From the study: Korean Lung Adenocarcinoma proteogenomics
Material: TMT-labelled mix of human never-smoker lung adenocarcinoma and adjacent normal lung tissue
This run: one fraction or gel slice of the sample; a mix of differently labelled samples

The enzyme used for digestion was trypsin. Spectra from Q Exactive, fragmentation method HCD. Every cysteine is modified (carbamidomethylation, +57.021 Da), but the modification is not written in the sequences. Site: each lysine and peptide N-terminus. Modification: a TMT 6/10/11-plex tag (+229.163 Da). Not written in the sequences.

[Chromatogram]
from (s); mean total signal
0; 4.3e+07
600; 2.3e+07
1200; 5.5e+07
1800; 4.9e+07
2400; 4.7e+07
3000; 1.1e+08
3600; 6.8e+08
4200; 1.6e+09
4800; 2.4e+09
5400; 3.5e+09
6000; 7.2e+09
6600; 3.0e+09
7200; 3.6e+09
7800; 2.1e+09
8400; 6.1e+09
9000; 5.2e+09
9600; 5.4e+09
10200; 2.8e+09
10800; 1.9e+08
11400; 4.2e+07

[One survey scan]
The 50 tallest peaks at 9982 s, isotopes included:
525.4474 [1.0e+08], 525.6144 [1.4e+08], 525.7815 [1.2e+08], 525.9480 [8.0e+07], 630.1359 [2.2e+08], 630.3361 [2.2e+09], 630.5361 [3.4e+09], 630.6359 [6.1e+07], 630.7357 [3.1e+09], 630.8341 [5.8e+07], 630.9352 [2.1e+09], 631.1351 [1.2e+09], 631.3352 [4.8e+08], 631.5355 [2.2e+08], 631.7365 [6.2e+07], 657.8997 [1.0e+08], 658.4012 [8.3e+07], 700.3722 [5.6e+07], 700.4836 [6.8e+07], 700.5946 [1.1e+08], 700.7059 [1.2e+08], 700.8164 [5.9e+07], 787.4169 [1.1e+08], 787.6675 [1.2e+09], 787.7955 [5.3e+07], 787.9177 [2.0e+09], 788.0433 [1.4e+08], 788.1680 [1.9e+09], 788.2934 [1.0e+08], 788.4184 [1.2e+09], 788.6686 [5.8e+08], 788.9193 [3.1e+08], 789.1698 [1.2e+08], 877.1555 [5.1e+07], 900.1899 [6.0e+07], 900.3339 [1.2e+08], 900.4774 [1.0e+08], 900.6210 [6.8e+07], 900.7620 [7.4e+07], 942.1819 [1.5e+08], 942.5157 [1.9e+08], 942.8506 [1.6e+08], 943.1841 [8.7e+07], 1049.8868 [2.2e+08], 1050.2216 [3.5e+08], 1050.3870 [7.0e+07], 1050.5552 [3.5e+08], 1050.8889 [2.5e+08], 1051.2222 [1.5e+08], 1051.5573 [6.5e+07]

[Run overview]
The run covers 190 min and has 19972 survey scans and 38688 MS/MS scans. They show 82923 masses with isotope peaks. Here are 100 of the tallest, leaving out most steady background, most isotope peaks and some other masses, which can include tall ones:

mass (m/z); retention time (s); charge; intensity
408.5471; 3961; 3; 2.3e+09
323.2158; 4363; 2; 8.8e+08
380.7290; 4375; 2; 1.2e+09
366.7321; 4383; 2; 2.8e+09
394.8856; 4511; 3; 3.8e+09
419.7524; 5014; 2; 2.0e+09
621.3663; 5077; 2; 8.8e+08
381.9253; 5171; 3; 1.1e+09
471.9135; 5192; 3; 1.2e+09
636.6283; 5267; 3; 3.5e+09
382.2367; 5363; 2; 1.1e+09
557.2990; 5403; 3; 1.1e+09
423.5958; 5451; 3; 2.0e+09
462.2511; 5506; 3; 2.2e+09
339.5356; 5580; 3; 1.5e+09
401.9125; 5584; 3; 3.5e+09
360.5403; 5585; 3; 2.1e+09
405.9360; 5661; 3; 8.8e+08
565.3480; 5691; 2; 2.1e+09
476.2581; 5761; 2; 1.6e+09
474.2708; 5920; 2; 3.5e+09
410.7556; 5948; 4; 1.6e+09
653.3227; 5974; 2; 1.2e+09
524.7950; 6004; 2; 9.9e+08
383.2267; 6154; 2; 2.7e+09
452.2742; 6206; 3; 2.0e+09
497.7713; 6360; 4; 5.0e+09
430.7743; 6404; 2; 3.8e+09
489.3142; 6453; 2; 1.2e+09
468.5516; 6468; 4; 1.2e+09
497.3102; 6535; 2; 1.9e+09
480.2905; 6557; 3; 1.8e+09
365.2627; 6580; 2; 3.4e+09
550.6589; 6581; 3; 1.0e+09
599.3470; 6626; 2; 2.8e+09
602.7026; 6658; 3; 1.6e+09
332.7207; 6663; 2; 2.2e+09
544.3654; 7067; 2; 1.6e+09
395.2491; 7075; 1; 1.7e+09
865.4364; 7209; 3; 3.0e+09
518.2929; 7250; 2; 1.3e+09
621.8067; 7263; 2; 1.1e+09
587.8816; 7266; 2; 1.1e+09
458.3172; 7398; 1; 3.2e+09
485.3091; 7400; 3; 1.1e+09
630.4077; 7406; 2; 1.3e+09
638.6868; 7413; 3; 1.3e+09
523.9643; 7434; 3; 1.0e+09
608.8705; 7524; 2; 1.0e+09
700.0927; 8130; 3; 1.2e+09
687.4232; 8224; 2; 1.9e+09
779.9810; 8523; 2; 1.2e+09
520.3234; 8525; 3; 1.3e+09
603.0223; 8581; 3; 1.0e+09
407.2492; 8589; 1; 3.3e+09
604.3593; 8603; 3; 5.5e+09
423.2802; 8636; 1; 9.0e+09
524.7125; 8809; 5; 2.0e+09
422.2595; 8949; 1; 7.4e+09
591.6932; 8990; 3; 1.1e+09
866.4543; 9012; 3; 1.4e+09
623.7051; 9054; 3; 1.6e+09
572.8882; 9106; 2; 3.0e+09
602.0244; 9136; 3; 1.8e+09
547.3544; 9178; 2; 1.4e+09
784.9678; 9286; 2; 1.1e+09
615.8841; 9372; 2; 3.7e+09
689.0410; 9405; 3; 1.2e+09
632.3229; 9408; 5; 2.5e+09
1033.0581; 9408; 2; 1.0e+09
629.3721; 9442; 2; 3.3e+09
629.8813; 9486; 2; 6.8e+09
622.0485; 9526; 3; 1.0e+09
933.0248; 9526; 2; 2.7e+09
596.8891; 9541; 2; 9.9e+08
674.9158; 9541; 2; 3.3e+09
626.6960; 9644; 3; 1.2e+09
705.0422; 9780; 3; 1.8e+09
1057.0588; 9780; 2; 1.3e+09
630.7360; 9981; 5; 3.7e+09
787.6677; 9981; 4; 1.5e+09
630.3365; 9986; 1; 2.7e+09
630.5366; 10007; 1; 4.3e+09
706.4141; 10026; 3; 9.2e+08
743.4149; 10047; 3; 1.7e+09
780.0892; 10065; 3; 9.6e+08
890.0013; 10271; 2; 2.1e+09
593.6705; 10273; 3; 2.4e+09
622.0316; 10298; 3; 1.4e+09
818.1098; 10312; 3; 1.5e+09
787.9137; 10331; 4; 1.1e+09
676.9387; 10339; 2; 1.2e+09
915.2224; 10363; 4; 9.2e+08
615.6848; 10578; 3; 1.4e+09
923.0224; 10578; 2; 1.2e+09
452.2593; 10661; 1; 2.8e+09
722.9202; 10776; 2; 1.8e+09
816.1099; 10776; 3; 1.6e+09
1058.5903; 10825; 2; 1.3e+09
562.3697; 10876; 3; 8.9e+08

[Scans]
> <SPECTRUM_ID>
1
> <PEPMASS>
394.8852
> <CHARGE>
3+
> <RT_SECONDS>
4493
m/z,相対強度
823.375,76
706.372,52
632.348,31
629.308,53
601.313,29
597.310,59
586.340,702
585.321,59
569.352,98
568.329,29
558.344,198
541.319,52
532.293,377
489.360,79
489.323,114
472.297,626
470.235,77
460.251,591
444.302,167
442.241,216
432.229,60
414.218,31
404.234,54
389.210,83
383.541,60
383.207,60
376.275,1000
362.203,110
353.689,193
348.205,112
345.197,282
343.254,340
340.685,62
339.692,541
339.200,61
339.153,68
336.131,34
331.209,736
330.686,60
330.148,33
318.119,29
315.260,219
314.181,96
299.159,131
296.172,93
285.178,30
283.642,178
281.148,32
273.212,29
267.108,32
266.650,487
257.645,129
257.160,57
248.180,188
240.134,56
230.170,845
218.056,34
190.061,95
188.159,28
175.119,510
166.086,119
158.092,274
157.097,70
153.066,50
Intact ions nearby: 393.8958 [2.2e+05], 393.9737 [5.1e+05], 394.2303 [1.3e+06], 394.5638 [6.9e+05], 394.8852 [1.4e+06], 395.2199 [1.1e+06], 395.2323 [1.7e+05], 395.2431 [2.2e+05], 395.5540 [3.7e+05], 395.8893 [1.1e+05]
Fragment ions:
ion	m/z
y1	175.12
y3	331.21
y4	460.25
y5	597.31
y5^2+	299.16
b1	343.25
b2	472.30
b3	586.34
b4^2+	362.20
y1-NH3	158.09
y2-NH3	257.16
y3-NH3	314.18
y4-H2O	442.24
y7-NH3	823.38
b3-H2O	568.33
b4-NH3	706.37
b4-NH3^2+	353.69
a1	315.26
a2	444.30
a3	558.34
prec-NH3^3+	389.21
internal GV	157.10
internal HE	267.11
intact tag	230.17
Ranked matches:
  IENHEGVR [99%]
Source protein: Pyruvate kinase PKM (PKM, P14618)

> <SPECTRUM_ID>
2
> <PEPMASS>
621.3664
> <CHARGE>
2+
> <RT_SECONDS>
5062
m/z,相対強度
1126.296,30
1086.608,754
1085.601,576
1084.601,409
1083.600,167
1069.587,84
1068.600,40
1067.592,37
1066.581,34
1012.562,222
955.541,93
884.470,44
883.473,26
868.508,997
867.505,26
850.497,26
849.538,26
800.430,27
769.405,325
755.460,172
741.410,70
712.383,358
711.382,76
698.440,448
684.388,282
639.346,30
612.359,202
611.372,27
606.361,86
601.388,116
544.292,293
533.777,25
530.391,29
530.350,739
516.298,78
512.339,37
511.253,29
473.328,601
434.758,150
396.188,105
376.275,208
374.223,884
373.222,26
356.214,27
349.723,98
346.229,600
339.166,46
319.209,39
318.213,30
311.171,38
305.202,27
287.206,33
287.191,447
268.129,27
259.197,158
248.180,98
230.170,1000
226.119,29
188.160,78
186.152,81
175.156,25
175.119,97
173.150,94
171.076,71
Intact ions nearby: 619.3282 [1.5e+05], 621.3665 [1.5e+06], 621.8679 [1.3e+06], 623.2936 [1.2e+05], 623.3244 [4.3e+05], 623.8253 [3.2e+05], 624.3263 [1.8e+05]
Fragment ions:
ion	m/z
y1	376.28
y2	473.33
y3	530.35
y4	601.39
y5	698.44
y5^2+	349.72
y6	755.46
y7	868.51
y7^2+	434.76
y8	955.54
b1	287.19
b2	374.22
b4	544.29
b6	712.38
b7	769.41
y3-H2O	512.34
b2-H2O	356.21
a1	259.20
a2	346.23
a4	516.30
a6	684.39
a7	741.41
prec-H2O^2+	612.36
internal P[+15.9949]G	171.08
internal GPA	226.12
internal P[+15.9949]GP	268.13
internal P[+15.9949]GPA	339.17
internal P[+15.9949]GPAG	396.19
intact tag	230.17
Ranked matches:
  GSP[+15.9949]GPAGPK [90%]
Source protein: Collagen alpha-1(I) chain (COL1A1, P02452)

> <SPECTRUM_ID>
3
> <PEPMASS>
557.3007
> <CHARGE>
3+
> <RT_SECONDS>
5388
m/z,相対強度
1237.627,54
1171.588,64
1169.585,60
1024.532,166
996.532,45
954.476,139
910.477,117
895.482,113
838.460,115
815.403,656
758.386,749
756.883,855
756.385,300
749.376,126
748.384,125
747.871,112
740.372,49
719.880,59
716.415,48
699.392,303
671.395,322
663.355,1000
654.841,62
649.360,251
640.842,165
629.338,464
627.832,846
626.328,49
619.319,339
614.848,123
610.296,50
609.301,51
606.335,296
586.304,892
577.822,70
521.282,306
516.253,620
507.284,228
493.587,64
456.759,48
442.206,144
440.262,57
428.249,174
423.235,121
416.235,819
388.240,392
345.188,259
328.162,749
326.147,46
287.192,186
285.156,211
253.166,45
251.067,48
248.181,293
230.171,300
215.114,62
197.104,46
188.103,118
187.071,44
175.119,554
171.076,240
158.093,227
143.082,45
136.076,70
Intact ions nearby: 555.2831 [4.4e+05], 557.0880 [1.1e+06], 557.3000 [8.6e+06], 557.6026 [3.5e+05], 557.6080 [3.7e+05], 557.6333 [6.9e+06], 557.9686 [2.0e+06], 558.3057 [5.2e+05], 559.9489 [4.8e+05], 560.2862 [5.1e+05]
Fragment ions:
ion	m/z
y1	175.12
y3	345.19
y5	516.25
y6	629.34
y7	758.39
y8	815.40
y12^2+	627.83
b1	287.19
b2	416.24
b4	586.30
b5	699.39
b6^2+	428.25
b7^2+	456.76
b8^2+	521.28
b9^2+	577.82
b10^2+	606.34
b11^2+	663.36
b12^2+	719.88
b13^2+	748.38
y1-NH3	158.09
y2-NH3	215.11
y3-NH3	328.16
y4-NH3	442.21
y7-H2O	740.37
y9-NH3	954.48
y12-NH3	1237.63
y12-NH3^2+	619.32
b6-NH3	838.46
b7-NH3	895.48
b8-NH3	1024.53
b11-NH3^2+	654.84
a2	388.24
a5	671.40
internal P[+15.9949]G-CO	143.08
internal P[+15.9949]G	171.08
internal GE	187.07
internal IGN	285.16
internal P[+15.9949]GLR	440.26
internal P[+15.9949]GLRGE	626.33
intact tag	230.17
Ranked matches:
  GEP[+15.9949]GLRGEIGNP[+15.9949]GR [75%]
Source protein: Collagen alpha-2(I) chain (COL1A2, P08123), if the peptide is right

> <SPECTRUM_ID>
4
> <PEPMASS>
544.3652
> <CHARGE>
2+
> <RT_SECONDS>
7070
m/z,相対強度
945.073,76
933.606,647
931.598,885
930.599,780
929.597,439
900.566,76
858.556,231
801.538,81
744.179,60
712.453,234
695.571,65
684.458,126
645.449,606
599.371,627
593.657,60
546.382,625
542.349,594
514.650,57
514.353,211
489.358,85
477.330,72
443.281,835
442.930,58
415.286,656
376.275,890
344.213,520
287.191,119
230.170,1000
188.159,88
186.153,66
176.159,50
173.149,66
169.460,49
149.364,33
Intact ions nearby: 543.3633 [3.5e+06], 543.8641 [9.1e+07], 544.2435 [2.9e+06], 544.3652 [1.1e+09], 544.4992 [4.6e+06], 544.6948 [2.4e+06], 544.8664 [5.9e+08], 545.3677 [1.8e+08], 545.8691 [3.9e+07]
Fragment ions:
ion	m/z
y1	376.28
y2	489.36
y3	546.38
y4	645.45
y6	801.54
b1	287.19
b2	344.21
b3	443.28
b4	542.35
b5	599.37
b6	712.45
a3	415.29
a4	514.35
a6	684.46
intact tag	230.17
Ranked matches:
  GGVVGIK [99%]
Source protein: Fructose-bisphosphate aldolase A (ALDOA, P04075)

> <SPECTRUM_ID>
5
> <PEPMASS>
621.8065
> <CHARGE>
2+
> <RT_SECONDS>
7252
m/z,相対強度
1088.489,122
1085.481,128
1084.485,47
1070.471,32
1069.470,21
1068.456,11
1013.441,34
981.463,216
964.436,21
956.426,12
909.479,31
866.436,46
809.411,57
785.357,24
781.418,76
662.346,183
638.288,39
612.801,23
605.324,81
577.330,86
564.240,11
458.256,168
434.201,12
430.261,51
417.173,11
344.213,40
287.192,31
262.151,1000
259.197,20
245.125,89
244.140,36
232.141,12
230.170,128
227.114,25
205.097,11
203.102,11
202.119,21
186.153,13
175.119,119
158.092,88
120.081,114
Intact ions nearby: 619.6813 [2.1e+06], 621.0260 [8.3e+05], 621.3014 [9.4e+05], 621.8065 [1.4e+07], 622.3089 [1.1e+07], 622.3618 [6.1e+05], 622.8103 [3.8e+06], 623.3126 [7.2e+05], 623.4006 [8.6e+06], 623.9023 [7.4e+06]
Fragment ions:
ion	m/z
y1	175.12
y2	262.15
y4	434.20
y6	638.29
y7	785.36
y9	956.43
b1	287.19
b2	344.21
b3	458.26
b4	605.32
b5	662.35
b6	809.41
b7	866.44
b8	981.46
y1-NH3	158.09
y2-H2O	244.14
y2-NH3	245.13
y4-NH3	417.17
y5-NH3	564.24
b8-NH3	964.44
a1	259.20
a3	430.26
a4	577.33
a6	781.42
prec-H2O^2+	612.80
internal FG	205.10
Imm-F	120.08
intact tag	230.17
Ranked matches:
  GGNFGFGDSR [99%]
Source protein: Heterogeneous nuclear ribonucleoproteins A2/B1 (HNRNPA2B1, P22626)

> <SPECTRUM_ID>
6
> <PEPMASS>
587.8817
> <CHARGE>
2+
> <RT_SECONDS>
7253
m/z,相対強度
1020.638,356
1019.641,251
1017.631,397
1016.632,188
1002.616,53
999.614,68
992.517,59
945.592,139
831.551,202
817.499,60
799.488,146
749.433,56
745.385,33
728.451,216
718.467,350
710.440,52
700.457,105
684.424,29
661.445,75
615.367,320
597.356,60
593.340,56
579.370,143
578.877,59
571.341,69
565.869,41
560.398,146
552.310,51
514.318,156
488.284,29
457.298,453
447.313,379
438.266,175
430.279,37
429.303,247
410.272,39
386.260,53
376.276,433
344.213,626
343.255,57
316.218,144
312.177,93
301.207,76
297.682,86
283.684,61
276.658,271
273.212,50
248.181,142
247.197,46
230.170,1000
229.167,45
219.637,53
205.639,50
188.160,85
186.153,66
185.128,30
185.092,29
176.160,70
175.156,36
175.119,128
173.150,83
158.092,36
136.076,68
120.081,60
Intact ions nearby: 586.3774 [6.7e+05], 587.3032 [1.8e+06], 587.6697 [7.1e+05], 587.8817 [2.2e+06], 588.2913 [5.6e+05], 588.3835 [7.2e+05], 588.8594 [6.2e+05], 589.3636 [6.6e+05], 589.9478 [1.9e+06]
Fragment ions:
ion	m/z
y1	376.28
y2	447.31
y3	560.40
y4	661.45
y5	718.47
y6	831.55
b1	344.21
b2	457.30
b3	514.32
b4	615.37
b5	728.45
b6	799.49
y5-H2O	700.46
b4-H2O	597.36
b5-H2O	710.44
a1	316.22
a2	429.30
prec-H2O^2+	578.88
prec-NH3^2+	579.37
internal IA	185.13
intact tag	230.17
Ranked matches:
  NLGTIAK [99%]
Source protein: Heat shock protein HSP 90-alpha (HSP90AA1, P07900) (or a close relative)

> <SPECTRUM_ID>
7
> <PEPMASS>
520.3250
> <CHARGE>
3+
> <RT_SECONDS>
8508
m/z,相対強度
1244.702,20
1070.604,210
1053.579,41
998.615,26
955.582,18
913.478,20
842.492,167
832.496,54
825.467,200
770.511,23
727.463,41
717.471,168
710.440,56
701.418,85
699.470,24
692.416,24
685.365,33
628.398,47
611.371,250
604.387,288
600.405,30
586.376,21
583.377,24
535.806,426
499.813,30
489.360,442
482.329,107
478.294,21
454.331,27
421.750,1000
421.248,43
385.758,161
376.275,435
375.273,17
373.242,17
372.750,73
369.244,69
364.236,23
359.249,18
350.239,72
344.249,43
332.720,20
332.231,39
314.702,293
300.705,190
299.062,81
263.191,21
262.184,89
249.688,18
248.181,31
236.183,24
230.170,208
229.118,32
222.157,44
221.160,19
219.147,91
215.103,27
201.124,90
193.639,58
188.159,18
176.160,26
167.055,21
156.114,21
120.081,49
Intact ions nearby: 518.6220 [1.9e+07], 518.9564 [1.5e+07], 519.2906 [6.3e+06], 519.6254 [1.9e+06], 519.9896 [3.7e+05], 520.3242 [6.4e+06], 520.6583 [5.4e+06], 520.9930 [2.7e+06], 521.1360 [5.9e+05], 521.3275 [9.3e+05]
Fragment ions:
ion	m/z
y1	376.28
y2	489.36
y3	604.39
y4	717.47
y5	832.50
b1^2+	193.64
b3	628.40
b3^2+	314.70
b4	727.46
b4^2+	364.24
b5	842.49
b5^2+	421.75
b6	955.58
b6^2+	478.29
b7	1070.60
b7^2+	535.81
y1-NH3	359.25
y3-H2O	586.38
b2-NH3	482.33
b3-NH3	611.37
b4-NH3	710.44
b5-NH3	825.47
b7-NH3	1053.58
a3	600.41
a4	699.47
internal EV-CO	201.12
internal VD	215.10
internal EV	229.12
intact tag	230.17
Ranked matches:
  RLEVDIDIK [99%]
Source protein: Fibrinogen alpha chain (FGA, P02671)

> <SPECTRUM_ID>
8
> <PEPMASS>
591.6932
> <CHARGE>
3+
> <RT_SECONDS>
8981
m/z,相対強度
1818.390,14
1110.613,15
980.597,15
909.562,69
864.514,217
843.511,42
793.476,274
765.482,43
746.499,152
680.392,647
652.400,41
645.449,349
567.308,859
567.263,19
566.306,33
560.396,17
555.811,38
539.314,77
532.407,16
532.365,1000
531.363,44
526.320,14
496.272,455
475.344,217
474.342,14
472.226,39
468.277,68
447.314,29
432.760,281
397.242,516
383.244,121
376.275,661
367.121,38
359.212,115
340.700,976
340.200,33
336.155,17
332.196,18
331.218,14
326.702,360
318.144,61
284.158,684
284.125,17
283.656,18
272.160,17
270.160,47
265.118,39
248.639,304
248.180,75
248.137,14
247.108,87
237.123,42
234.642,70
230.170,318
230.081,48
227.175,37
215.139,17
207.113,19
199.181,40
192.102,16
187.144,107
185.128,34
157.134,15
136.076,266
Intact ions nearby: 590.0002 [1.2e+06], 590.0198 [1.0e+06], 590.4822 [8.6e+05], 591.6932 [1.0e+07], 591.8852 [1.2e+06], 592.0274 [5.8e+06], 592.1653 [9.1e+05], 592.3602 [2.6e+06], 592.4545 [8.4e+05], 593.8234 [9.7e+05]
Fragment ions:
ion	m/z
y1	376.28
y2	475.34
y3	532.37
y4	645.45
y5	746.50
y6	909.56
y7	980.60
b1	359.21
b2	496.27
b2^2+	248.64
b3	567.31
b3^2+	284.16
b4	680.39
b4^2+	340.70
b5	793.48
b5^2+	397.24
b6	864.51
b6^2+	432.76
b8-H2O	1110.61
b8-H2O^2+	555.81
a1	331.22
a2	468.28
a3	539.31
a4	652.40
a5	765.48
internal AL-CO	157.13
internal AL	185.13
internal TL-CO	187.14
internal LL-CO	199.18
internal TL	215.14
internal LL	227.18
internal YT-CO	237.12
internal YT-H2O	247.11
internal YT	265.12
internal TLG	272.16
internal AYT-H2O	318.14
internal AYT	336.16
Imm-Y	136.08
intact tag	230.17
Ranked matches:
  EHALLAYTLGVK [99%]
Source protein: Elongation factor 1-alpha 1 (EEF1A1, P68104) (or a close relative)

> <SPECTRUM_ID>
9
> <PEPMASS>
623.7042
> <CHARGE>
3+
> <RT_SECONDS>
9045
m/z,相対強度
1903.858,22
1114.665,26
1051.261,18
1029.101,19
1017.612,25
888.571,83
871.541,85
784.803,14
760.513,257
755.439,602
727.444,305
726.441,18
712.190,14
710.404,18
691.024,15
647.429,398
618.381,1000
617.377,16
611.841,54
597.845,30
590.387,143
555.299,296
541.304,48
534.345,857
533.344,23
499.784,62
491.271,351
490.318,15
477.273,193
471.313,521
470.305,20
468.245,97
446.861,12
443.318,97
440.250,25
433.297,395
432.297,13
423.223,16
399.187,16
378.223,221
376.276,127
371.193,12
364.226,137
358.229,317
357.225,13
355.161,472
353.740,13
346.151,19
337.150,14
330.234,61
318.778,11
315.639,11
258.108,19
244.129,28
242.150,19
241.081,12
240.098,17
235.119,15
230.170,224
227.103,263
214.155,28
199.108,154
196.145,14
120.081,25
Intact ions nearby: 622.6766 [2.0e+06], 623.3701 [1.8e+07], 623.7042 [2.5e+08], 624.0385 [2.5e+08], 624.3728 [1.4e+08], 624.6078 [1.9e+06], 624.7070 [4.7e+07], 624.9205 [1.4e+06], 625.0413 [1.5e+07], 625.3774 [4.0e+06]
Fragment ions:
ion	m/z
y1	376.28
y2	433.30
y3	534.35
y4	647.43
y5	760.51
y6	888.57
y7	1017.61
y8	1114.67
b1	358.23
b2	471.31
b3	618.38
b4	755.44
b4^2+	378.22
b6^2+	491.27
b7^2+	555.30
b8^2+	611.84
y6-NH3	871.54
a1	330.23
a2	443.32
a3	590.39
a4	727.44
internal PE-CO	199.11
internal QL-CO	214.16
internal PE	227.10
internal HP	235.12
internal EQ-H2O	240.10
internal QL	242.15
internal EQ	258.11
internal PEQ-H2O	337.15
internal PEQ	355.16
internal EQL	371.19
internal PEQL	468.25
Imm-F	120.08
intact tag	230.17
Ranked matches:
  QLFHPEQLITGK [80%]
  QIFHPEQLITGK [15%]
Mass alone cannot separate the I and L versions.
Source protein: Tubulin alpha-1B chain (TUBA1B, P68363) (or a close relative)

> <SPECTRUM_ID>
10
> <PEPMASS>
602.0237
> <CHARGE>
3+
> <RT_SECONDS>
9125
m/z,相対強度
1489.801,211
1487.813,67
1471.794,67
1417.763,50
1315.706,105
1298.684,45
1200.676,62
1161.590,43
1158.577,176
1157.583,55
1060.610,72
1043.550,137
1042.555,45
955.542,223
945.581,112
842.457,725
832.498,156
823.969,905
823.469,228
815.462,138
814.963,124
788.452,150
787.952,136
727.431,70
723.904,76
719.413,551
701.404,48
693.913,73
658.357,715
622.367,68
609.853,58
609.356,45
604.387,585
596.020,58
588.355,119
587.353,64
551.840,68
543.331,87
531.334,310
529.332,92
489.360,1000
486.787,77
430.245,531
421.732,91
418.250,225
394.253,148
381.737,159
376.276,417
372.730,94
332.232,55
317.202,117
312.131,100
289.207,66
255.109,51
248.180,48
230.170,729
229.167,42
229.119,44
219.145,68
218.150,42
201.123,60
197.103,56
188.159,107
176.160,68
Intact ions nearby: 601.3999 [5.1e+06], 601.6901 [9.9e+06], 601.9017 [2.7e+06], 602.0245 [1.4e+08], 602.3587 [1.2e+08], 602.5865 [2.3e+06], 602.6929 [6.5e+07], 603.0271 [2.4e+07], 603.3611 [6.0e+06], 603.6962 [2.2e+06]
Fragment ions:
ion	m/z
y1	376.28
y2	489.36
y3	604.39
y4	719.41
y5	832.50
y6	945.58
y7	1060.61
y10^2+	693.91
b1	317.20
b2	418.25
b3	531.33
b4	588.36
b5^2+	372.73
b6^2+	430.25
b7^2+	486.79
b8^2+	543.33
b9	1200.68
b10	1315.71
b10^2+	658.36
y4-H2O	701.40
b5-NH3	727.43
b6-NH3	842.46
b6-NH3^2+	421.73
b7-NH3	955.54
b10-NH3	1298.68
a1	289.21
prec-H2O^3+	596.02
internal DL-CO	201.12
internal DL	229.12
intact tag	230.17
Ranked matches:
  STIGRDLIDDLK [99%]
Source protein: Annexin A4 (ANXA4, P09525)

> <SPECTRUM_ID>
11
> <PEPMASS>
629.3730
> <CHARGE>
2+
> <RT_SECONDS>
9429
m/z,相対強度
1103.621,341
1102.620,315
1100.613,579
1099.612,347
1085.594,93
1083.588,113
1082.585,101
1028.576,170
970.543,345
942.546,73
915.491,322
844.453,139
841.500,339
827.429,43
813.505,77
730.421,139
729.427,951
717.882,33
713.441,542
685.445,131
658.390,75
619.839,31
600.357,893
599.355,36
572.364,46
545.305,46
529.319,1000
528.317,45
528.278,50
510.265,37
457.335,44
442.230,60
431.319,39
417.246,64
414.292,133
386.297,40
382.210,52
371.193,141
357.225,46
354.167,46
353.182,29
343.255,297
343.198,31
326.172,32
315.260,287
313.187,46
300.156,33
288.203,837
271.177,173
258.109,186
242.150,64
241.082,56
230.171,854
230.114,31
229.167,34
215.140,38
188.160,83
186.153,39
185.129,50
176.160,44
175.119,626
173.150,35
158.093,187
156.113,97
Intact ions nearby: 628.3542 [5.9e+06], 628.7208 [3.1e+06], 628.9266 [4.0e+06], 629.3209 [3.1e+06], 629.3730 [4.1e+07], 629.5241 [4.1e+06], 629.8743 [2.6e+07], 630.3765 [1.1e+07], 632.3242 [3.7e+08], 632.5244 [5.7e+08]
Fragment ions:
ion	m/z
y1	175.12
y2	288.20
y3	417.25
y4	545.31
y5	658.39
y6	729.43
y7	844.45
y8	915.49
b1	343.26
b2	414.29
b3	529.32
b4	600.36
b5	713.44
b6	841.50
b7	970.54
y1-NH3	158.09
y2-NH3	271.18
y4-NH3	528.28
y7-NH3	827.43
a1	315.26
a2	386.30
a4	572.36
a5	685.45
a6	813.51
a7	942.55
internal AL	185.13
internal QE-CO	230.11
internal LQ	242.15
internal QE	258.11
internal DAL	300.16
internal ALQ	313.19
internal LQE-H2O	353.18
internal LQE	371.19
internal ALQE	442.23
intact tag	230.17
Ranked matches:
  LADALQELR [99%]
Source protein: Prelamin-A/C (LMNA, P02545)

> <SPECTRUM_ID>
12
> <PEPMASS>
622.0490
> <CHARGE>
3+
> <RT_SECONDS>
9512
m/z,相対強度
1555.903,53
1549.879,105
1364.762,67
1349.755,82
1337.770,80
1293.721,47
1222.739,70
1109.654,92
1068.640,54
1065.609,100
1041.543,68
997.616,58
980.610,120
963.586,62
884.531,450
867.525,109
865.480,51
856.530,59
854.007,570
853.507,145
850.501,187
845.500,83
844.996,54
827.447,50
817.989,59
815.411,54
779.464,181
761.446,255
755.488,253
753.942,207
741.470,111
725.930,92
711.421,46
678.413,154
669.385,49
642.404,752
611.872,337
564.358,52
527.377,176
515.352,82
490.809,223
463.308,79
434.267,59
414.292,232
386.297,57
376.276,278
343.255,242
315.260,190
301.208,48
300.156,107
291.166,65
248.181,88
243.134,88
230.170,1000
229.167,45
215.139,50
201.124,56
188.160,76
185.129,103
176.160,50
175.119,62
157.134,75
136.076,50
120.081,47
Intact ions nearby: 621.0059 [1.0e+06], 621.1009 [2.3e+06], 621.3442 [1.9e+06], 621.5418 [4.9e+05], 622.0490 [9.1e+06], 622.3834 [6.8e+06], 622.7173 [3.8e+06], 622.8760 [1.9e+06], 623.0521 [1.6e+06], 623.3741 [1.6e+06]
Fragment ions:
ion	m/z
y1	376.28
y5	867.53
y5^2+	434.27
y6	980.61
y6^2+	490.81
y7	1109.65
y8	1222.74
y8^2+	611.87
y9	1337.77
y9^2+	669.39
y10^2+	725.93
y11^2+	761.45
b1	343.26
b2	414.29
b3	527.38
b4	642.40
b5	755.49
b6	884.53
b7	997.62
y2-NH3	515.35
y3-NH3	678.41
y4-NH3	779.46
y5-NH3	850.50
y6-NH3	963.59
a1	315.26
a2	386.30
a6	856.53
internal AL-CO	157.13
internal AL	185.13
internal IE-CO	215.14
internal IE	243.13
internal ALD	300.16
Imm-Y	136.08
intact tag	230.17
Ranked matches:
  LALDIEIATYRK [99%]
Source protein: Keratin, type II cytoskeletal 8 (KRT8, P05787) (or a close relative)

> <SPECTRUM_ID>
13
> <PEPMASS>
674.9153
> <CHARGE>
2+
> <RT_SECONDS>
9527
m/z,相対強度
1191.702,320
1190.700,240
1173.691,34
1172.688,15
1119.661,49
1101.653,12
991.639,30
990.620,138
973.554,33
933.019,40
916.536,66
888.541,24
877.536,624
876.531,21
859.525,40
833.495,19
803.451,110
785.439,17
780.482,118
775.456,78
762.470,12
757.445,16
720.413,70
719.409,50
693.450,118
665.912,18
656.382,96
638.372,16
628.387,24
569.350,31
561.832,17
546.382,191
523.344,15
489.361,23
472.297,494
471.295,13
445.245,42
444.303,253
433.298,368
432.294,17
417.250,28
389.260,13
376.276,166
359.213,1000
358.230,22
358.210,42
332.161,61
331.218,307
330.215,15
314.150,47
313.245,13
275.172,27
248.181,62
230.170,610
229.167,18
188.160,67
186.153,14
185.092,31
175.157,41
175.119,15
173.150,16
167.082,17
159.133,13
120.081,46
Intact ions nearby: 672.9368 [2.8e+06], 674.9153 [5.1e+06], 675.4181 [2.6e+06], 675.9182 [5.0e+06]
Fragment ions:
ion	m/z
y1	376.28
y2	433.30
y3	546.38
y4	693.45
y5	780.48
y6	877.54
y7	990.62
b1	359.21
b2	472.30
b3	569.35
b4	656.38
b5	803.45
b6	916.54
b7	973.55
y5-H2O	762.47
y6-H2O	859.53
b4-H2O	638.37
b5-H2O	785.44
a1	331.22
a2	444.30
a4	628.39
a5	775.46
a6	888.54
prec-H2O^2+	665.91
internal PS-H2O	167.08
internal PS	185.09
internal PSF-H2O	314.15
internal PSF	332.16
internal LPSF	445.25
Imm-F	120.08
intact tag	230.17
Ranked matches:
  ELPSFLGK [99%]
Source protein: Protein S100-A4 (S100A4, P26447)

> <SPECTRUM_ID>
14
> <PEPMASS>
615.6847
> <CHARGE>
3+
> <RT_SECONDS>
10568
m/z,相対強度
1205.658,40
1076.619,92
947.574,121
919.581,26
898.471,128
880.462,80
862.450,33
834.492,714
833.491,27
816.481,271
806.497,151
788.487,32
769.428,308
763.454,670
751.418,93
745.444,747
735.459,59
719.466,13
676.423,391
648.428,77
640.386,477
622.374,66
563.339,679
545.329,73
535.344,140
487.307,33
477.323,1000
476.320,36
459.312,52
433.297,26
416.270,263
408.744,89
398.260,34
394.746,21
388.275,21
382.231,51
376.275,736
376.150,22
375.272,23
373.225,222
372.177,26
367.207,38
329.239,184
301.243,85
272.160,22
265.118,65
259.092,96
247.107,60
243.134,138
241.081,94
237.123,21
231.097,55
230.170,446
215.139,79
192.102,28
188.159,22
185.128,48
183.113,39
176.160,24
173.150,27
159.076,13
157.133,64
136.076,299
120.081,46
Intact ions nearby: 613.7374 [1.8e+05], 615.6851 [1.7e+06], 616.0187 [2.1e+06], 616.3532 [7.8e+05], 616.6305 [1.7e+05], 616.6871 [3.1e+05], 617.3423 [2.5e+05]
Fragment ions:
ion	m/z
y1	376.28
y2	477.32
y3	640.39
y4	769.43
y5	898.47
b1	329.24
b2	416.27
b3	563.34
b4	676.42
b5	763.45
b6	834.49
b7	947.57
b8	1076.62
b9	1205.66
y2-H2O	459.31
y3-H2O	622.37
y4-H2O	751.42
y5-H2O	880.46
b2-H2O	398.26
b3-H2O	545.33
b5-H2O	745.44
b6-H2O	816.48
a1	301.24
a2	388.28
a3	535.34
a4	648.43
a5	735.46
a6	806.50
a7	919.58
internal AL-CO	157.13
internal SA	159.08
internal AL	185.13
internal LE-CO	215.14
internal EE-CO	231.10
internal YT-CO	237.12
internal EE-H2O	241.08
internal LE	243.13
internal YT-H2O	247.11
internal EE	259.09
internal YT	265.12
internal LSA	272.16
internal LEE	372.18
Imm-F	120.08
Imm-Y	136.08
intact tag	230.17
Ranked matches:
  VSFLSALEEYTK [99%]
Source protein: Apolipoprotein A-I (APOA1, P02647)

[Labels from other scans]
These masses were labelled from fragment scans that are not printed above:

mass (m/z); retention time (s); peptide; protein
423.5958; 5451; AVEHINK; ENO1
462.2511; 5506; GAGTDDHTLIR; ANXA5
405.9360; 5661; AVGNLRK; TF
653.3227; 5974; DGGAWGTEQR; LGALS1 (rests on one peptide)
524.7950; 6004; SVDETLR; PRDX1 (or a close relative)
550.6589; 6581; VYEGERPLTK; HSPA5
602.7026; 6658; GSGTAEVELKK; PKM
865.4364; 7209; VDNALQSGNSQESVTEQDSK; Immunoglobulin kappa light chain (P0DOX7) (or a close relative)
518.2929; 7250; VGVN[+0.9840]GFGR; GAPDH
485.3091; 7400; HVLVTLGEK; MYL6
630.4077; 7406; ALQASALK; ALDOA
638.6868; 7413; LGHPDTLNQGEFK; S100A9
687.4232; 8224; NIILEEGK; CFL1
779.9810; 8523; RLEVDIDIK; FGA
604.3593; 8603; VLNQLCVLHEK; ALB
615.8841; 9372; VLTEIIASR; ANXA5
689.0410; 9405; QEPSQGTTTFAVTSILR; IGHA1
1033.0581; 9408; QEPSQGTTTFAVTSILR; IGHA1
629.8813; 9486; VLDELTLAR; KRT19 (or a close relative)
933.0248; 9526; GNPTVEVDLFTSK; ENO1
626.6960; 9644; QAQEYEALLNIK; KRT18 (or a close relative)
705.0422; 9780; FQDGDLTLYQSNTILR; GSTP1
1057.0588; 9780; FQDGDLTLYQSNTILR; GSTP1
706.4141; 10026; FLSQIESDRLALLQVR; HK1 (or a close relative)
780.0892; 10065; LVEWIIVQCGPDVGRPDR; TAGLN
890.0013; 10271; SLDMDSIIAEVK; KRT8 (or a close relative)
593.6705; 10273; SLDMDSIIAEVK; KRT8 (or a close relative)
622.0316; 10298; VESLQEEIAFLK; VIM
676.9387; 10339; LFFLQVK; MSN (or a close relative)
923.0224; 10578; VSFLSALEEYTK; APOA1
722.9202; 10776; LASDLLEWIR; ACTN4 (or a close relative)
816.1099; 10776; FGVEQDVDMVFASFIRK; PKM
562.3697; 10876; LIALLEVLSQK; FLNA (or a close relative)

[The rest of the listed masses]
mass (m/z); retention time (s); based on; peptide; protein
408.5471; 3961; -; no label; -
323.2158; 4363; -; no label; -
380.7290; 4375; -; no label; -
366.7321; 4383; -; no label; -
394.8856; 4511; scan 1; IENHEGVR; PKM
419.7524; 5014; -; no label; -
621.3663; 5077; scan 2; GSP[+15.9949]GPAGPK; COL1A1
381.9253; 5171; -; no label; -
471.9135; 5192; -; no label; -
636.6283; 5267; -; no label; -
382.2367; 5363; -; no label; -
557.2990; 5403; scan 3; GEP[+15.9949]GLRGEIGNP[+15.9949]GR (uncertain); COL1A2, if the peptide is right
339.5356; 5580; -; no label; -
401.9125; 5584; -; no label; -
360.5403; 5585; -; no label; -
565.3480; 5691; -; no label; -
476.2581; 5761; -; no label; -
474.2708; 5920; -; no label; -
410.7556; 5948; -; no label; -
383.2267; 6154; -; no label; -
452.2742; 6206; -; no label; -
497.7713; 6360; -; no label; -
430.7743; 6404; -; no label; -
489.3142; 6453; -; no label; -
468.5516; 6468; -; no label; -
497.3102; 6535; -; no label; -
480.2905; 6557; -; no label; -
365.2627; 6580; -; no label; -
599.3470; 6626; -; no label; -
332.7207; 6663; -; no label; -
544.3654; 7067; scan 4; GGVVGIK; ALDOA
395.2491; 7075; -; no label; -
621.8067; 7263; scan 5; GGNFGFGDSR; HNRNPA2B1
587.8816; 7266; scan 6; NLGTIAK; HSP90AA1 (or a close relative)
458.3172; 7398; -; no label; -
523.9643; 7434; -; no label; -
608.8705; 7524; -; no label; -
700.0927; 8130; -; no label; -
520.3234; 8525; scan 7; RLEVDIDIK; FGA
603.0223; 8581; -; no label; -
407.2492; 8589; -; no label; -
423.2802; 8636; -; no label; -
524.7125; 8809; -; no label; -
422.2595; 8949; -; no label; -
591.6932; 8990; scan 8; EHALLAYTLGVK; EEF1A1 (or a close relative)
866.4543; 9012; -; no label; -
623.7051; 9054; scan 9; QLFHPEQLITGK (I or L uncertain); TUBA1B (or a close relative)
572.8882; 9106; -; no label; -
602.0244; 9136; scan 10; STIGRDLIDDLK; ANXA4
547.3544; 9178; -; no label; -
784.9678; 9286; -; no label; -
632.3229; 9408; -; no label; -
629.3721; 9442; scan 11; LADALQELR; LMNA
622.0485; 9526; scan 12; LALDIEIATYRK; KRT8 (or a close relative)
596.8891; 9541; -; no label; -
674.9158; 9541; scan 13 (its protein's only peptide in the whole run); ELPSFLGK; S100A4 (rests on one peptide)
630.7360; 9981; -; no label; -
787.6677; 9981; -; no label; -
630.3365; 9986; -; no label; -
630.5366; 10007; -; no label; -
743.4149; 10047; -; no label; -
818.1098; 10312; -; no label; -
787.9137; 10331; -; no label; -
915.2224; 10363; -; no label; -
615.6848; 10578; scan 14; VSFLSALEEYTK; APOA1
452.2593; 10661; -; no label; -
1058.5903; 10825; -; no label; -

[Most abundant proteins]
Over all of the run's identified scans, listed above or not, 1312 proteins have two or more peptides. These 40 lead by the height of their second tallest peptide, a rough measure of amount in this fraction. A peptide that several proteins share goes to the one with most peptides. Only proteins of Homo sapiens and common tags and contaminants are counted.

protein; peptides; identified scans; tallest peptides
Annexin A5 (ANXA5, P08758); 5; 15; 3.7e+09 2.2e+09 3.8e+08
Alpha-enolase (ENO1, P06733); 17; 32; 2.7e+09 2.0e+09 7.0e+07
Pyruvate kinase PKM (PKM, P14618); 13; 26; 3.8e+09 1.6e+09 1.6e+09
Fructose-bisphosphate aldolase A (ALDOA, P04075); 11; 20; 1.6e+09 1.3e+09 1.1e+08
Keratin, type II cytoskeletal 8 (KRT8, P05787); 24; 48; 2.4e+09 1.0e+09 3.4e+08
Serotransferrin (TF, P02787); 18; 28; 1.0e+09 8.8e+08 3.2e+08
Myosin light polypeptide 6 (MYL6, P60660); 5; 10; 1.1e+09 8.5e+08 2.6e+07
Albumin (ALB, P02768); 59; 114; 5.5e+09 8.0e+08 4.0e+08
Alpha-actinin-4 (ACTN4, O43707); 11; 22; 1.8e+09 7.9e+08 4.3e+08
L-lactate dehydrogenase A chain (LDHA, P00338); 5; 10; 1.9e+09 7.9e+08 5.3e+07
Vimentin (VIM, P08670); 26; 33; 1.4e+09 6.6e+08 7.1e+07
Actin, cytoplasmic 1 (ACTB, P60709) (or a close relative); 25; 50; 6.4e+09 6.4e+08 4.1e+08
Prelamin-A/C (LMNA, P02545); 16; 21; 3.3e+09 6.4e+08 9.2e+07
Fibronectin (FN1, P02751); 25; 37; 7.3e+08 6.1e+08 3.4e+08
Mucin-5AC (MUC5AC, P98088); 29; 47; 6.0e+08 5.3e+08 3.4e+08
Myosin-9 (MYH9, P35579); 37; 60; 6.7e+08 4.6e+08 3.6e+08
Keratin, type I cytoskeletal 19 (KRT19, P08727); 20; 27; 6.8e+09 4.5e+08 3.2e+07
Gelsolin (GSN, P06396); 9; 14; 6.7e+08 4.4e+08 3.9e+07
Heterogeneous nuclear ribonucleoproteins A2/B1 (HNRNPA2B1, P22626); 5; 8; 1.1e+09 3.9e+08 8.1e+06
Transgelin (TAGLN, Q01995); 8; 13; 9.6e+08 3.7e+08 6.5e+06
Filamin-A (FLNA, P21333); 25; 35; 8.9e+08 3.5e+08 2.4e+08
Protein disulfide-isomerase A3 (PDIA3, P30101); 8; 14; 6.1e+08 3.3e+08 7.3e+07
Heat shock protein HSP 90-alpha (HSP90AA1, P07900); 11; 23; 1.1e+09 3.2e+08 1.1e+08
Ras GTPase-activating-like protein IQGAP1 (IQGAP1, P46940); 10; 15; 4.0e+08 2.9e+08 1.8e+08
Complement C3 (C3, P01024); 11; 15; 2.5e+08 2.3e+08 7.8e+07
Histone H4 (H4C1, P62805); 10; 22; 2.8e+08 2.2e+08 9.3e+07
Glutathione S-transferase P (GSTP1, P09211); 6; 11; 1.8e+09 2.2e+08 7.7e+06
Collagen alpha-1(I) chain (COL1A1, P02452); 16; 35; 8.8e+08 2.0e+08 1.5e+08
Plectin (PLEC, Q15149); 50; 63; 2.3e+08 1.9e+08 1.8e+08
Collagen alpha-3(VI) chain (COL6A3, P12111); 32; 54; 2.0e+08 1.9e+08 5.5e+07
Immunoglobulin heavy constant mu (IGHM, P01871); 7; 11; 2.0e+08 1.8e+08 1.5e+07
Peroxiredoxin-6 (PRDX6, P30041); 5; 6; 2.5e+08 1.8e+08 3.9e+07
Hemoglobin subunit beta (HBB, P68871); 12; 22; 4.6e+08 1.6e+08 1.1e+08
Moesin (MSN, P26038); 14; 20; 1.2e+09 1.6e+08 1.2e+08
Tubulin alpha-1B chain (TUBA1B, P68363) (or a close relative); 13; 20; 1.6e+09 1.6e+08 4.9e+07
Talin-1 (TLN1, Q9Y490); 19; 26; 3.1e+08 1.5e+08 1.2e+08
Cytosolic non-specific dipeptidase (CNDP2, Q96KP4); 7; 10; 6.6e+08 1.5e+08 1.1e+08
Protein S100-A11 (S100A11, P31949); 4; 7; 2.6e+08 1.5e+08 1.9e+07
Cofilin-1 (CFL1, P23528); 8; 14; 1.9e+09 1.4e+08 2.7e+07
Annexin A4 (ANXA4, P09525); 8; 13; 1.8e+09 1.4e+08 3.6e+07